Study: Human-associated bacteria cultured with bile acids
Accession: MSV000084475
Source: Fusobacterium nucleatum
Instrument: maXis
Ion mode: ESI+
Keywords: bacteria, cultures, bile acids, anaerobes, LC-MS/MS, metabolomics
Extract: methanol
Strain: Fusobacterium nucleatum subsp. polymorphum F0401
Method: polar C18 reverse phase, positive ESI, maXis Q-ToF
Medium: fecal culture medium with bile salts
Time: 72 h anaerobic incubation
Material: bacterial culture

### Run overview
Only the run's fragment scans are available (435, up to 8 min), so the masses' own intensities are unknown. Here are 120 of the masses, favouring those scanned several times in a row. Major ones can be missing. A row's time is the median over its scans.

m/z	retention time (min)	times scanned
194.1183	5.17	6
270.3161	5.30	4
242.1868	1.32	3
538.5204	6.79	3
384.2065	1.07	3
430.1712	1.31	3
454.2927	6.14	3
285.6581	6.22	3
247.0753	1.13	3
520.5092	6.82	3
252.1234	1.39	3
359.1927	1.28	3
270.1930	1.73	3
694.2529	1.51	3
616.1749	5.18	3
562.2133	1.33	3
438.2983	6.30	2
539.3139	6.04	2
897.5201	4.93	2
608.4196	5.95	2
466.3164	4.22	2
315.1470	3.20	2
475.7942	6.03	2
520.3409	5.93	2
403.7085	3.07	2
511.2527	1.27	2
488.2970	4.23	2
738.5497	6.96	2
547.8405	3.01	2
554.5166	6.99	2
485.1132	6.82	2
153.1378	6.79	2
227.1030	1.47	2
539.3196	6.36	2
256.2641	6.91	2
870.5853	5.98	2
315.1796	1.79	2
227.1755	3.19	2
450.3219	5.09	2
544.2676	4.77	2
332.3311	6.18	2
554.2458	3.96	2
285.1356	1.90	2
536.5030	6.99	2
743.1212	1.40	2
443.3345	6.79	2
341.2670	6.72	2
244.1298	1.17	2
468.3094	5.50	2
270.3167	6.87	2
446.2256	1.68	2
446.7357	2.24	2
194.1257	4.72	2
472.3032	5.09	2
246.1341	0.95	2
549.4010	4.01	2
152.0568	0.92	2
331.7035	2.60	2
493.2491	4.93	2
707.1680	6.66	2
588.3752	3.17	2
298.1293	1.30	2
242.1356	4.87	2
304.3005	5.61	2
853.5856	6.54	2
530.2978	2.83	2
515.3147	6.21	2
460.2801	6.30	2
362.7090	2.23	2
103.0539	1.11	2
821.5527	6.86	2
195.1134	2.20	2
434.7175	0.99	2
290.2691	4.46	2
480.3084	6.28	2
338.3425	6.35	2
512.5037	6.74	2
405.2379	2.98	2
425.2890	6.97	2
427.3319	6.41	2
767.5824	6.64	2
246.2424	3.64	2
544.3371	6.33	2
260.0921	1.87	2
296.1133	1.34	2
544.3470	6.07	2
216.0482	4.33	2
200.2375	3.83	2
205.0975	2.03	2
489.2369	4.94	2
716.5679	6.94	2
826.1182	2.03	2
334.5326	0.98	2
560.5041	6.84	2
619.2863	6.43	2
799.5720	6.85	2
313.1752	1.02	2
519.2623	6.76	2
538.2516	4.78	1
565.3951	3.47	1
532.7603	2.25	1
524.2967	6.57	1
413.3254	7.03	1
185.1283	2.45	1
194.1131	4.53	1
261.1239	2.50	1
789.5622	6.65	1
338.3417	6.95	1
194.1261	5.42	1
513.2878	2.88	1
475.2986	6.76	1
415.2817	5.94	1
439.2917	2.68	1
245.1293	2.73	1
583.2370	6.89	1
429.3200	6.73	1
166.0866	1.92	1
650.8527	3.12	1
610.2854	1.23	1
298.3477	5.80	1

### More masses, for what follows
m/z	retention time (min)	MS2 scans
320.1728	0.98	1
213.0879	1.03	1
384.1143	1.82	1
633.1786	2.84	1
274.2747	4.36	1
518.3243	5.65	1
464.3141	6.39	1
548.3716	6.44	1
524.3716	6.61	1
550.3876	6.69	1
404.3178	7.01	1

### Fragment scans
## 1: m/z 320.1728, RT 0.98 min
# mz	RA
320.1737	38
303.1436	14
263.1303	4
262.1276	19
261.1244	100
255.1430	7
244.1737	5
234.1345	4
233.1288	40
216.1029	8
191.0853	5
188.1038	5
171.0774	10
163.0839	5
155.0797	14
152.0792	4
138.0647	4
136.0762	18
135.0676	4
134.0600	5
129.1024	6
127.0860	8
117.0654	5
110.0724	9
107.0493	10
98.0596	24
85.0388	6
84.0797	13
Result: Tentatively N=C(N)NCCCC1NC(=O)C(Cc2ccc(O)cc2)NC1=O or a related isomer (C15H21N5O3, [M+H]+).
Assigned peaks:
84.0797 = C5H10N+
85.0388 = C3H5N2O+
98.0596 = C5H8NO+
107.0493 = C7H7O+
117.0654 = C4H9N2O2+
127.0860 = C6H11N2O+
129.1024 = C6H13N2O+
134.0600 = C8H8NO+
136.0762 = C8H10NO+
155.0797 = C5H9N5O+•
233.1288 = C13H17N2O2+
255.1430 = C11H19N4O3+
261.1244 = C14H17N2O3+
303.1436 = C15H19N4O3+
320.1737 = C15H22N5O3+ precursor

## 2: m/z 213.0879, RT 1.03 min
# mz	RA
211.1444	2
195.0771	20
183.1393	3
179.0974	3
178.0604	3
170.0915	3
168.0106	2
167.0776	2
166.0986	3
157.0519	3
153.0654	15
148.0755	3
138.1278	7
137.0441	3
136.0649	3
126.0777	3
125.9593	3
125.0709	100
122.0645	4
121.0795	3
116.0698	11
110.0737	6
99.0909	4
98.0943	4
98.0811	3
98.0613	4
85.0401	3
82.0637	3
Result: Tentatively O=C(O)CC1NC(=O)C2CCCN2C1=O or a related isomer (C9H12N2O4, [M+H]+). Class: Carboxylic acids and derivatives.
Assigned peaks:
116.0698 = C5H10NO2+
125.0709 = C6H9N2O+
153.0654 = C7H9N2O2+
195.0771 = C9H11N2O3+

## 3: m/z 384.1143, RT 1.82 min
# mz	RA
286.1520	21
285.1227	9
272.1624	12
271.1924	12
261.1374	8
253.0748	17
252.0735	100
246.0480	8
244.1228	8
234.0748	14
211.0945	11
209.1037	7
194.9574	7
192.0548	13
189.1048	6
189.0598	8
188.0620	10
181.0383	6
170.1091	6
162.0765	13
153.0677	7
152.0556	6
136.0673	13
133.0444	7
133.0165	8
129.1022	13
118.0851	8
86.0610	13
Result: Likely S-N6-succinyladenosine, O=C(O)CC(Nc1ncnc2c1ncn2C1OC(CO)C(O)C1O)C(=O)O (C14H17N5O8, [M+H]+).
Assigned peaks:
118.0851 = C5H12NO2+
129.1022 = C6H13N2O+
209.1037 = C9H13N4O2+
211.0945 = C9H13N3O3+•
234.0748 = C12H12NO4+
Chance of each structure for C14H17N5O8 [M+H]+:
S-N6-succinyladenosine, O=C(O)CC(Nc1ncnc2c1ncn2C1OC(CO)C(O)C1O)C(=O)O 79%
other 21%

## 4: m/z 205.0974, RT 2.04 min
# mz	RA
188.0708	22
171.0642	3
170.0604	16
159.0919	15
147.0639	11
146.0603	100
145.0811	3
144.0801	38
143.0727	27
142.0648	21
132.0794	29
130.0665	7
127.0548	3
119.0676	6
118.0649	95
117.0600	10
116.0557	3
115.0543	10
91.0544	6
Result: [M+H]+, C11H12N2O2, c1[nH]c2ccccc2c1CC(N)C(=O)O, Tryptophan [level 2]. Compound class: Organoheterocyclic compounds / Indoles and derivatives.
Assigned peaks:
91.0544 = C7H7+
115.0543 = C9H7+
118.0649 = C8H8N+ (*c1c[nH]c2ccccc12)
127.0548 = C10H7+
142.0648 = C10H8N+
143.0727 = C10H9N+•
144.0801 = C10H10N+
146.0603 = C9H8NO+
159.0919 = C10H11N2+ tryptophan immonium
170.0604 = C11H8NO+
188.0708 = C11H10NO2+

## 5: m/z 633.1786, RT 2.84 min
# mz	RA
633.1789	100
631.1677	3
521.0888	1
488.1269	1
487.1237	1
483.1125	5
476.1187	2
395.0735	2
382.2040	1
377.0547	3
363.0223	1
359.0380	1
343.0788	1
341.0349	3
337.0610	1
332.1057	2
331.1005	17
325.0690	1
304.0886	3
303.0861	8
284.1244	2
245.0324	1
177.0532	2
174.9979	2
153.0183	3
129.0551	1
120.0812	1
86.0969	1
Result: [M+Na]+ of C28H34O15; probably Hesperidin, COc1ccc(C2CC(=O)c3c(O)cc(OC4OC(COC5OC(C)C(O)C(O)C5O)C(O)C(O)C4O)cc3O2)cc1O or a near isomer. Class: Flavonoids.
Assigned peaks:
129.0551 = C6H9O3+
153.0183 = C7H5O4+
177.0532 = C10H9O3+
303.0861 = C16H15O6+
395.0735 = C19H16NaO8+
487.1237 = C24H23O11+
633.1789 = C28H34NaO15+ precursor
Chance of each structure for C28H34O15 [M+Na]+:
Hesperidin, COc1ccc(C2CC(=O)c3c(O)cc(OC4OC(COC5OC(C)C(O)C(O)C5O)C(O)C(O)C4O)cc3O2)cc1O 29%
Neohesperidin, COc1ccc(C2CC(=O)c3c(O)cc(OC4OC(CO)C(O)C(O)C4OC4OC(C)C(O)C(O)C4O)cc3O2)cc1O 10%
COc1cc(C2CC(=O)c3c(O)cc(OC4OC(CO)C(O)C(O)C4OC4OC(C)C(O)C(O)C4O)cc3O2)ccc1O 4%
other 57%

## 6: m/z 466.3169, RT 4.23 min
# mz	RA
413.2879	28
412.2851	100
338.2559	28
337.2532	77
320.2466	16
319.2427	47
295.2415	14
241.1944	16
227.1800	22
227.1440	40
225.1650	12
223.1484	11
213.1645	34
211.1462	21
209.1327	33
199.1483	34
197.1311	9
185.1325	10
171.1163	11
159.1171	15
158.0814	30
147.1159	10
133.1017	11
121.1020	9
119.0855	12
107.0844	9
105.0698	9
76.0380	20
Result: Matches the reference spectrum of glycocholic acid. Formula C26H43NO6, ion [M+H]+, structure CC(CCC(=O)NCC(=O)O)C1CCC2C3C(O)CC4CC(O)CCC4(C)C3CC(O)C12C. Class: Lipids and lipid-like molecules > Steroids and steroid derivatives.
Assigned peaks:
105.0698 = C8H9+
107.0844 = C8H11+
119.0855 = C9H11+
133.1017 = C10H13+
147.1159 = C11H15+
158.0814 = C7H12NO3+ (*C(C)CCC(=O)NCC(=O)O)
159.1171 = C12H15+
171.1163 = C13H15+
185.1325 = C14H17+
197.1311 = C15H17+
199.1483 = C15H19+
209.1327 = C16H17+
213.1645 = C16H21+
223.1484 = C17H19+
227.1800 = C17H23+
241.1944 = C18H25+
319.2427 = C24H31+
337.2532 = C24H33O+
412.2851 = C26H38NO3+

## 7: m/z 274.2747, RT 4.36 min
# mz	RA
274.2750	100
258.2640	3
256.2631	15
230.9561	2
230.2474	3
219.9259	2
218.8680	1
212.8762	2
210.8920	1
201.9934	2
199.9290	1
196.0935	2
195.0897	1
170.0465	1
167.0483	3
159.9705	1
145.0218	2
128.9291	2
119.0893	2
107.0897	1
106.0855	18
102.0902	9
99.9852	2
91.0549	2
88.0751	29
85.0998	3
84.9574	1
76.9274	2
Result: Tentatively Lauryldiethanolamine, CCCCCCCCCCCCN(CCO)CCO or a related isomer (C16H35NO2, [M+H]+).
Assigned peaks:
88.0751 = C4H10NO+
102.0902 = C5H12NO+
106.0855 = C4H12NO2+
230.2474 = C14H32NO+
256.2631 = C16H34NO+
274.2750 = C16H36NO2+ precursor

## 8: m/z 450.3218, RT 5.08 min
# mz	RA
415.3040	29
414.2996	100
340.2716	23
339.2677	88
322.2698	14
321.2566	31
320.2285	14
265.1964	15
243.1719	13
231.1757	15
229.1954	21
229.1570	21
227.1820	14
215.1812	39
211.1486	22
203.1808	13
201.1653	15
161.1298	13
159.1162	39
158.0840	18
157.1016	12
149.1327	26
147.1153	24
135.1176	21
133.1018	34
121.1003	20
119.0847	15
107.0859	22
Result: Formula C26H43NO5, ion [M+H]+. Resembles glycodeoxycholic acid (CC(CCC(=O)NCC(=O)O)C1CCC2C3CCC4CC(O)CCC4(C)C3CC(O)C12C) but not peak for peak; possibly an isomer. (Lipids and lipid-like molecules > Steroids and steroid derivatives).
Assigned peaks:
107.0859 = C8H11+
119.0847 = C9H11+
121.1003 = C9H13+
133.1018 = C10H13+
149.1327 = C11H17+
159.1162 = C12H15+
211.1486 = C16H19+
229.1570 = C16H21O+
229.1954 = C17H25+
321.2566 = C24H33+
339.2677 = C24H35O+
414.2996 = C26H40NO3+

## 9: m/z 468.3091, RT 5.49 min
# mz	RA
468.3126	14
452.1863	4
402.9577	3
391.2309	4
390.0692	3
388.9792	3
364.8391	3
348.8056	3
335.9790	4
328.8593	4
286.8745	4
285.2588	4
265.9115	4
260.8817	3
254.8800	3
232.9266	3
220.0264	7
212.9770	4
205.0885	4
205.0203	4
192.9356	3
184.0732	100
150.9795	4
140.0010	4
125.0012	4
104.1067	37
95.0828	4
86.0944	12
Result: [M+H]+ of LPC 14:0, C22H46NO7P (rule-based lipid annotation).
Assigned peaks:
104.1067 = C5H14NO+
150.9795 = C3H4O5P+
184.0732 = C5H15NO4P+
468.3126 = C22H47NO7P+ precursor

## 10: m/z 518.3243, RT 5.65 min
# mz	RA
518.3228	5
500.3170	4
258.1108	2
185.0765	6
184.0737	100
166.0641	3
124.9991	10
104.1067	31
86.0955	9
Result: LPC 18:3, C26H48NO7P, [M+H]+; lysophosphatidylcholine by its class-specific fragments. The chain is known only by its carbons and double bonds.
Assigned peaks:
86.0955 = C5H12N+
104.1067 = C5H14NO+
124.9991 = C2H6O4P+
184.0737 = C5H15NO4P+
518.3228 = C26H49NO7P+ precursor

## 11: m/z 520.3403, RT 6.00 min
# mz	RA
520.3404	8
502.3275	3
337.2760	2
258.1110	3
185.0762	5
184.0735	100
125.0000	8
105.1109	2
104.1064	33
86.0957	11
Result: LPC 18:2, C26H50NO7P, [M+H]+; lysophosphatidylcholine by its class-specific fragments. Double-bond position and branching are not determined.
Assigned peaks:
86.0957 = C5H12N+
104.1064 = C5H14NO+
125.0000 = C2H6O4P+
184.0735 = C5H15NO4P+
520.3404 = C26H51NO7P+ precursor

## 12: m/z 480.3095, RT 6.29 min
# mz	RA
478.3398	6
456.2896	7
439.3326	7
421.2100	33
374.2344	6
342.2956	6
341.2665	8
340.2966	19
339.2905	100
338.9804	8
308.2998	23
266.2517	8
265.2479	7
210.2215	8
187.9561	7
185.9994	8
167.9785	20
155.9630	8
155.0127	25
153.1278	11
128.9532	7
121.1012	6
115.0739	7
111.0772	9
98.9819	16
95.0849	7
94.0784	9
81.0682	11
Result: Fragments are those of a lysophosphatidylethanolamine. Mass fits LPE 18:1, C23H46NO7P, as [M+H]+. The chain is known only by its carbons and double bonds.
Assigned peaks:
95.0849 = C7H11+
121.1012 = C9H13+
153.1278 = C10H17O+
210.2215 = C14H28N+
339.2905 = C21H39O3+
341.2665 = C20H37O4+

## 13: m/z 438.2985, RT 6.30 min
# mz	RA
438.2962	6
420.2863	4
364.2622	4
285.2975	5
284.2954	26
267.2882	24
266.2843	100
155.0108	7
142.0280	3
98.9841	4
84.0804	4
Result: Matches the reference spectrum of LPE O-16:1: C21H44NO6P, ion [M+H]+. Compound class: ether lysophosphatidylethanolamine.
Assigned peaks:
84.0804 = C5H10N+
98.9841 = H4O4P+
155.0108 = C3H8O5P+
266.2843 = C18H36N+
284.2954 = C18H38NO+
364.2622 = C18H39NO4P+
420.2863 = C21H43NO5P+
438.2962 = C21H45NO6P+ precursor

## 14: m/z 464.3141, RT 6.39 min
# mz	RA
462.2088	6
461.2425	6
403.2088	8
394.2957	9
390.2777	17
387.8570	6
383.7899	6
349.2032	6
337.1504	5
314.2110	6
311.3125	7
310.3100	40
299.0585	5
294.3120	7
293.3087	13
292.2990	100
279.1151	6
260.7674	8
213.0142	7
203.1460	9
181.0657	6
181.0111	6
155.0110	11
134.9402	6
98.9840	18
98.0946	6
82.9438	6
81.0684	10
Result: Tentatively the lipid LPE O-18:2 (C23H46NO6P, [M+H]+).
Assigned peaks:
98.9840 = H4O4P+
155.0110 = C3H8O5P+
292.2990 = C20H38N+
310.3100 = C20H40NO+
314.2110 = C20H28NO2+
390.2777 = C20H41NO4P+

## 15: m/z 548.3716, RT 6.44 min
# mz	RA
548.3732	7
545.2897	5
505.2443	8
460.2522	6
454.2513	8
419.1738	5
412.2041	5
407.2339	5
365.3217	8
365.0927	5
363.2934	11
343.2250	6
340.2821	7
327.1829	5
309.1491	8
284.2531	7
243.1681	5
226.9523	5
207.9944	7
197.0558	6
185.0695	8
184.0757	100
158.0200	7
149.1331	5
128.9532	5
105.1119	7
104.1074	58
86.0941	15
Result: Probably LPC 20:2, C28H54NO7P, as [M+H]+.
Assigned peaks:
104.1074 = C5H14NO+
158.0200 = C2H9NO5P+
184.0757 = C12H10NO+
197.0558 = C6H14O5P+
340.2821 = C20H38NO3+
343.2250 = C15H36O6P+
363.2934 = C26H37N+•
548.3732 = C28H55NO7P+ precursor

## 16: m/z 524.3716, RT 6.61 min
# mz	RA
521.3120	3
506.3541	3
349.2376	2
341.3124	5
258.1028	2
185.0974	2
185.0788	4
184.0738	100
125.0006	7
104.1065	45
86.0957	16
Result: LPC 18:0, C26H54NO7P, [M+H]+; lysophosphatidylcholine by its class-specific fragments. The spectrum gives chain length, not branching or attachment site.
Assigned peaks:
86.0957 = C5H12N+
104.1065 = C5H14NO+
184.0738 = C5H15NO4P+

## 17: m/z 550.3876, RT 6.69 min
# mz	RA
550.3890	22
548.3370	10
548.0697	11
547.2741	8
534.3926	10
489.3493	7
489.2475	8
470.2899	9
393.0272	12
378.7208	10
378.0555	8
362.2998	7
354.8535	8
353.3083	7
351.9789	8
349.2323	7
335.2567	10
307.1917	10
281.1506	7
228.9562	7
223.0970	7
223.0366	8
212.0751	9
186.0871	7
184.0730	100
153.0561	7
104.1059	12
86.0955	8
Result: Level 3: LPC 20:1 | C28H56NO7P | [M+H]+.
Assigned peaks:
86.0955 = C5H12N+
104.1059 = C5H14NO+
184.0730 = C5H15NO4P+
223.0366 = C7H12O6P+
223.0970 = C12H15O4+
281.1506 = C12H26O5P+
550.3890 = C28H57NO7P+ precursor

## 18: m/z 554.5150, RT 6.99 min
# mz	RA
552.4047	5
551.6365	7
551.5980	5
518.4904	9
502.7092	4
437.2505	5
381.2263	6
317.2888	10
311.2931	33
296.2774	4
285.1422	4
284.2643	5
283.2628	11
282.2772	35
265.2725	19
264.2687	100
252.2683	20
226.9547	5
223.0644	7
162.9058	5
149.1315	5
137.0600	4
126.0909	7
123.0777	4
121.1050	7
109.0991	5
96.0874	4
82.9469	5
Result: Probably Cer 34:1;O3, C34H67NO4, as [M+H]+.
Assigned peaks:
126.0909 = C7H12NO+
137.0600 = C8H9O2+
149.1315 = C11H17+
252.2683 = C17H34N+
264.2687 = C18H34N+
282.2772 = C18H36NO+
283.2628 = C18H35O2+
311.2931 = C20H39O2+
518.4904 = C34H64NO2+

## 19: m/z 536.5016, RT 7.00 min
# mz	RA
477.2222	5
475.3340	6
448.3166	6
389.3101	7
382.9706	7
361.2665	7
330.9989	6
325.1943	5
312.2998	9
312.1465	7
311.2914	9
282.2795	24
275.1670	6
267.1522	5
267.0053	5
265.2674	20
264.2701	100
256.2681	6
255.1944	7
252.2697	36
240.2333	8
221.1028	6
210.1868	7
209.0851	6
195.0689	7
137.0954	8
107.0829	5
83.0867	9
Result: Elutes with scan 18, and the two masses fit one molecule, C34H67NO4, as [M+H]+ there and [M+H-H2O]+ here. Going by this scan only: Cer 18:1;O2/16:1, C34H65NO3, [M+H]+; ceramide by its class-specific fragments.
Assigned peaks:
137.0954 = C9H13O+
255.1944 = C15H27O3+
282.2795 = C18H36NO+

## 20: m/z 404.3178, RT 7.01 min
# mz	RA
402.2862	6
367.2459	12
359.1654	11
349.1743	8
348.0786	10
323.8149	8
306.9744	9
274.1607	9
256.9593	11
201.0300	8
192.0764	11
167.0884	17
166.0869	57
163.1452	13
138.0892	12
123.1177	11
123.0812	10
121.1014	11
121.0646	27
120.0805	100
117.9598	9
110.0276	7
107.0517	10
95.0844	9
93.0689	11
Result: Tentatively Phe-C16:0, CCCCCCCCCCCCCCCC(=O)NC(Cc1ccccc1)C(=O)O or a related isomer (C25H41NO3, [M+H]+).

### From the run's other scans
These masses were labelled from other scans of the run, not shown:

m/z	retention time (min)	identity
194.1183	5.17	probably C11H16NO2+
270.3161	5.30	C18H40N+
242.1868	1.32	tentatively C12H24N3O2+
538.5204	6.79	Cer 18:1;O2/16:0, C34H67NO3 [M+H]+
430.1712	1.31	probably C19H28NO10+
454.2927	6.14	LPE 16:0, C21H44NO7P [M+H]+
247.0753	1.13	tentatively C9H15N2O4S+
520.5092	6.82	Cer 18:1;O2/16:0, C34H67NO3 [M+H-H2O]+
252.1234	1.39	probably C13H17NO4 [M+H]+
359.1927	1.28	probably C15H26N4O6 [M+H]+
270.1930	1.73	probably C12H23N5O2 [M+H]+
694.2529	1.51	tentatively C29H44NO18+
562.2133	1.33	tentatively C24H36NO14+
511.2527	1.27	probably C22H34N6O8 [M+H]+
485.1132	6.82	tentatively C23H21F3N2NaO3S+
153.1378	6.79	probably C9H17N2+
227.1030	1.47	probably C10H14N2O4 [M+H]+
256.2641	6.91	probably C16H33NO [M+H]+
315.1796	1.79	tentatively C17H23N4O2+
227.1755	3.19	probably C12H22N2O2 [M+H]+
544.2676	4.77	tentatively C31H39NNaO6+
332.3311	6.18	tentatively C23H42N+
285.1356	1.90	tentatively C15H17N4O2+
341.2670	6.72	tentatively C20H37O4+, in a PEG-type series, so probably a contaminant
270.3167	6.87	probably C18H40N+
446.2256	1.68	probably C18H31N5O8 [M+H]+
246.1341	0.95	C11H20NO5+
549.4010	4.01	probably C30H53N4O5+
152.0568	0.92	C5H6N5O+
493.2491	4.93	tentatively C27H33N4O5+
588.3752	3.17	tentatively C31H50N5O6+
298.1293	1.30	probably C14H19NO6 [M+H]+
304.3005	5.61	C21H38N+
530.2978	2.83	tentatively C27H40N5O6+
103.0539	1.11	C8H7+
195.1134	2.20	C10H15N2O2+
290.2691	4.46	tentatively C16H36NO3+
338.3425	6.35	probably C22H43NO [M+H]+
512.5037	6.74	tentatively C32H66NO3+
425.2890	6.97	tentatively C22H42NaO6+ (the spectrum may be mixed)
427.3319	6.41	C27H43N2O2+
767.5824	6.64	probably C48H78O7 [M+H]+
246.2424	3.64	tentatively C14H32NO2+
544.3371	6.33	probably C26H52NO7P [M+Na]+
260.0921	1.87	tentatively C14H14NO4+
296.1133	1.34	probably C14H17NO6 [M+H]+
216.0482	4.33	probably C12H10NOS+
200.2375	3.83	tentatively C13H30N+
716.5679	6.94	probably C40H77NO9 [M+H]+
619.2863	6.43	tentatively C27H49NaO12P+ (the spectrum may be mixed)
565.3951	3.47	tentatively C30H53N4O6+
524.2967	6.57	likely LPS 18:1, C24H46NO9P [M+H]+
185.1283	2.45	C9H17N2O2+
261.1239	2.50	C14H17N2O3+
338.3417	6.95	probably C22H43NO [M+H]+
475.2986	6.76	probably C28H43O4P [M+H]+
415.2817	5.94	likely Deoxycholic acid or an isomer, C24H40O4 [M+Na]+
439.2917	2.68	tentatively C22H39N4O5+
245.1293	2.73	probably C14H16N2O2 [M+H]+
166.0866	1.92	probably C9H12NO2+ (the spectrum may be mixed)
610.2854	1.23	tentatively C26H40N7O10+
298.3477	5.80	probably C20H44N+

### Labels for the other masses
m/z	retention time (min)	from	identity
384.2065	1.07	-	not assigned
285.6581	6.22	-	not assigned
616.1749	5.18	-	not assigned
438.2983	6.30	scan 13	putatively LPE O-16:1, C21H44NO6P [M+H]+
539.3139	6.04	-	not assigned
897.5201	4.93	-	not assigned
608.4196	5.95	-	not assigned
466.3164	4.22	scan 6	putatively glycocholic acid, C26H43NO6 [M+H]+
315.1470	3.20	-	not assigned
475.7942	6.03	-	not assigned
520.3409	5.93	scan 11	LPC 18:2, C26H50NO7P [M+H]+
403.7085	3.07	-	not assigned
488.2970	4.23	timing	probably [M+Na]+ of the molecule that gives 466.3164 (putatively glycocholic acid)
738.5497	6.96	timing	probably [M+Na]+ of the molecule that gives 716.5679 (C40H77NO9)
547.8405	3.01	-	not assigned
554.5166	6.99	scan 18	likely Cer 34:1;O3, C34H67NO4 [M+H]+
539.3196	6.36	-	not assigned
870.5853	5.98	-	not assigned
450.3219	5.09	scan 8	tentatively glycodeoxycholic acid or an isomer, C26H43NO5 [M+H]+
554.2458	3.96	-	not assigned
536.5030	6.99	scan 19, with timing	Cer 18:1;O2/16:1, C34H65NO3 [M+H]+, though it may just be [M+H-H2O]+ of the molecule that gives 554.5166 (likely Cer 34:1;O3)
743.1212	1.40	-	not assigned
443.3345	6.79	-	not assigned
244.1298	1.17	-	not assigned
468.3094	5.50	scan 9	LPC 14:0, C22H46NO7P [M+H]+
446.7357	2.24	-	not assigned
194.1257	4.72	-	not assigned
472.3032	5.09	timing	probably [M+Na]+ of the molecule that gives 450.3219 (tentatively glycodeoxycholic acid or an isomer)
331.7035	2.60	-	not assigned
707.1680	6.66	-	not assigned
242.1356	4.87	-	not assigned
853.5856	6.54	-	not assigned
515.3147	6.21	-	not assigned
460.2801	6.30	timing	probably [M+Na]+ of the molecule that gives 438.2983 (putatively LPE O-16:1)
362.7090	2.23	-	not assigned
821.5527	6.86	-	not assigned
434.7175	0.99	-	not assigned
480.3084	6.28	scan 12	LPE 18:1, C23H46NO7P [M+H]+
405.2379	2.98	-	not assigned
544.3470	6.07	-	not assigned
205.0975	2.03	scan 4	putatively Tryptophan, C11H12N2O2 [M+H]+
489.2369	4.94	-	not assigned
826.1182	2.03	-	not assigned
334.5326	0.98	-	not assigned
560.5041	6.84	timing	probably [M+Na]+ of the molecule that gives 538.5204 (Cer 18:1;O2/16:0)
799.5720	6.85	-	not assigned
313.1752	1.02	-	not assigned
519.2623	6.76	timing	probably [M+2Na-H]+ of the molecule that gives 475.2986 (C28H43O4P)
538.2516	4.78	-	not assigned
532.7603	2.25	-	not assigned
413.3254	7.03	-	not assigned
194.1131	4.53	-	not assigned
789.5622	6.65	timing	probably [M+Na]+ of the molecule that gives 767.5824 (C48H78O7)
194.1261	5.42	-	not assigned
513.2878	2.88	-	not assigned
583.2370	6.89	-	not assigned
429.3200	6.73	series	likely a PEG-type polymer or detergent, one of a series with steps of C2H4O
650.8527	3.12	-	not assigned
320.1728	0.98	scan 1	tentatively N=C(N)NCCCC1NC(=O)C(Cc2ccc(O)cc2)NC1=O or an isomer, C15H21N5O3 [M+H]+
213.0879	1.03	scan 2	tentatively O=C(O)CC1NC(=O)C2CCCN2C1=O or an isomer, C9H12N2O4 [M+H]+
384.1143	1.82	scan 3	likely S-N6-succinyladenosine, C14H17N5O8 [M+H]+
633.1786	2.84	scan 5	likely Hesperidin or an isomer, C28H34O15 [M+Na]+
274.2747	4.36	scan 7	tentatively Lauryldiethanolamine or an isomer, C16H35NO2 [M+H]+, usually a lab contaminant
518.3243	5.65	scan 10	LPC 18:3, C26H48NO7P [M+H]+
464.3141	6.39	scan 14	tentatively LPE O-18:2, C23H46NO6P [M+H]+
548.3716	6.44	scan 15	likely LPC 20:2, C28H54NO7P [M+H]+
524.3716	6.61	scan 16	LPC 18:0, C26H54NO7P [M+H]+
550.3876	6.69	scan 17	LPC 20:1, C28H56NO7P [M+H]+
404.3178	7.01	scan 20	tentatively Phe-C16:0 or an isomer, C25H41NO3 [M+H]+

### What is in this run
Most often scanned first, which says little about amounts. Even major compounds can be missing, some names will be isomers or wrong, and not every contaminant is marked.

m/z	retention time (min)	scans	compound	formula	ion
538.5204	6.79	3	Cer 18:1;O2/16:0	C34H67NO3	[M+H]+
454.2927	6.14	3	LPE 16:0	C21H44NO7P	[M+H]+
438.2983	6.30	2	putatively LPE O-16:1	C21H44NO6P	[M+H]+
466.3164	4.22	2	putatively glycocholic acid	C26H43NO6	[M+H]+
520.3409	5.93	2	LPC 18:2	C26H50NO7P	[M+H]+
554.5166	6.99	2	likely Cer 34:1;O3	C34H67NO4	[M+H]+
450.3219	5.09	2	tentatively glycodeoxycholic acid or an isomer	C26H43NO5	[M+H]+
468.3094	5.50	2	LPC 14:0	C22H46NO7P	[M+H]+
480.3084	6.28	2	LPE 18:1	C23H46NO7P	[M+H]+
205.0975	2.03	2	putatively Tryptophan	C11H12N2O2	[M+H]+
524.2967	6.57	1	likely LPS 18:1	C24H46NO9P	[M+H]+
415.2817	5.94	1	likely Deoxycholic acid or an isomer	C24H40O4	[M+Na]+
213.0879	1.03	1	tentatively O=C(O)CC1NC(=O)C2CCCN2C1=O or an isomer	C9H12N2O4	[M+H]+
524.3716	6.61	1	LPC 18:0	C26H54NO7P	[M+H]+
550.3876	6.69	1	LPC 20:1	C28H56NO7P	[M+H]+
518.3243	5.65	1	LPC 18:3	C26H48NO7P	[M+H]+
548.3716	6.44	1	likely LPC 20:2	C28H54NO7P	[M+H]+
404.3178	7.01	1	tentatively Phe-C16:0 or an isomer	C25H41NO3	[M+H]+
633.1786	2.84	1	likely Hesperidin or an isomer	C28H34O15	[M+Na]+
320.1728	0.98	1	tentatively N=C(N)NCCCC1NC(=O)C(Cc2ccc(O)cc2)NC1=O or an isomer	C15H21N5O3	[M+H]+
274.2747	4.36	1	tentatively Lauryldiethanolamine or an isomer, usually a lab contaminant	C16H35NO2	[M+H]+
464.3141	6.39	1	tentatively LPE O-18:2	C23H46NO6P	[M+H]+
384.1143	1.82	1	likely S-N6-succinyladenosine	C14H17N5O8	[M+H]+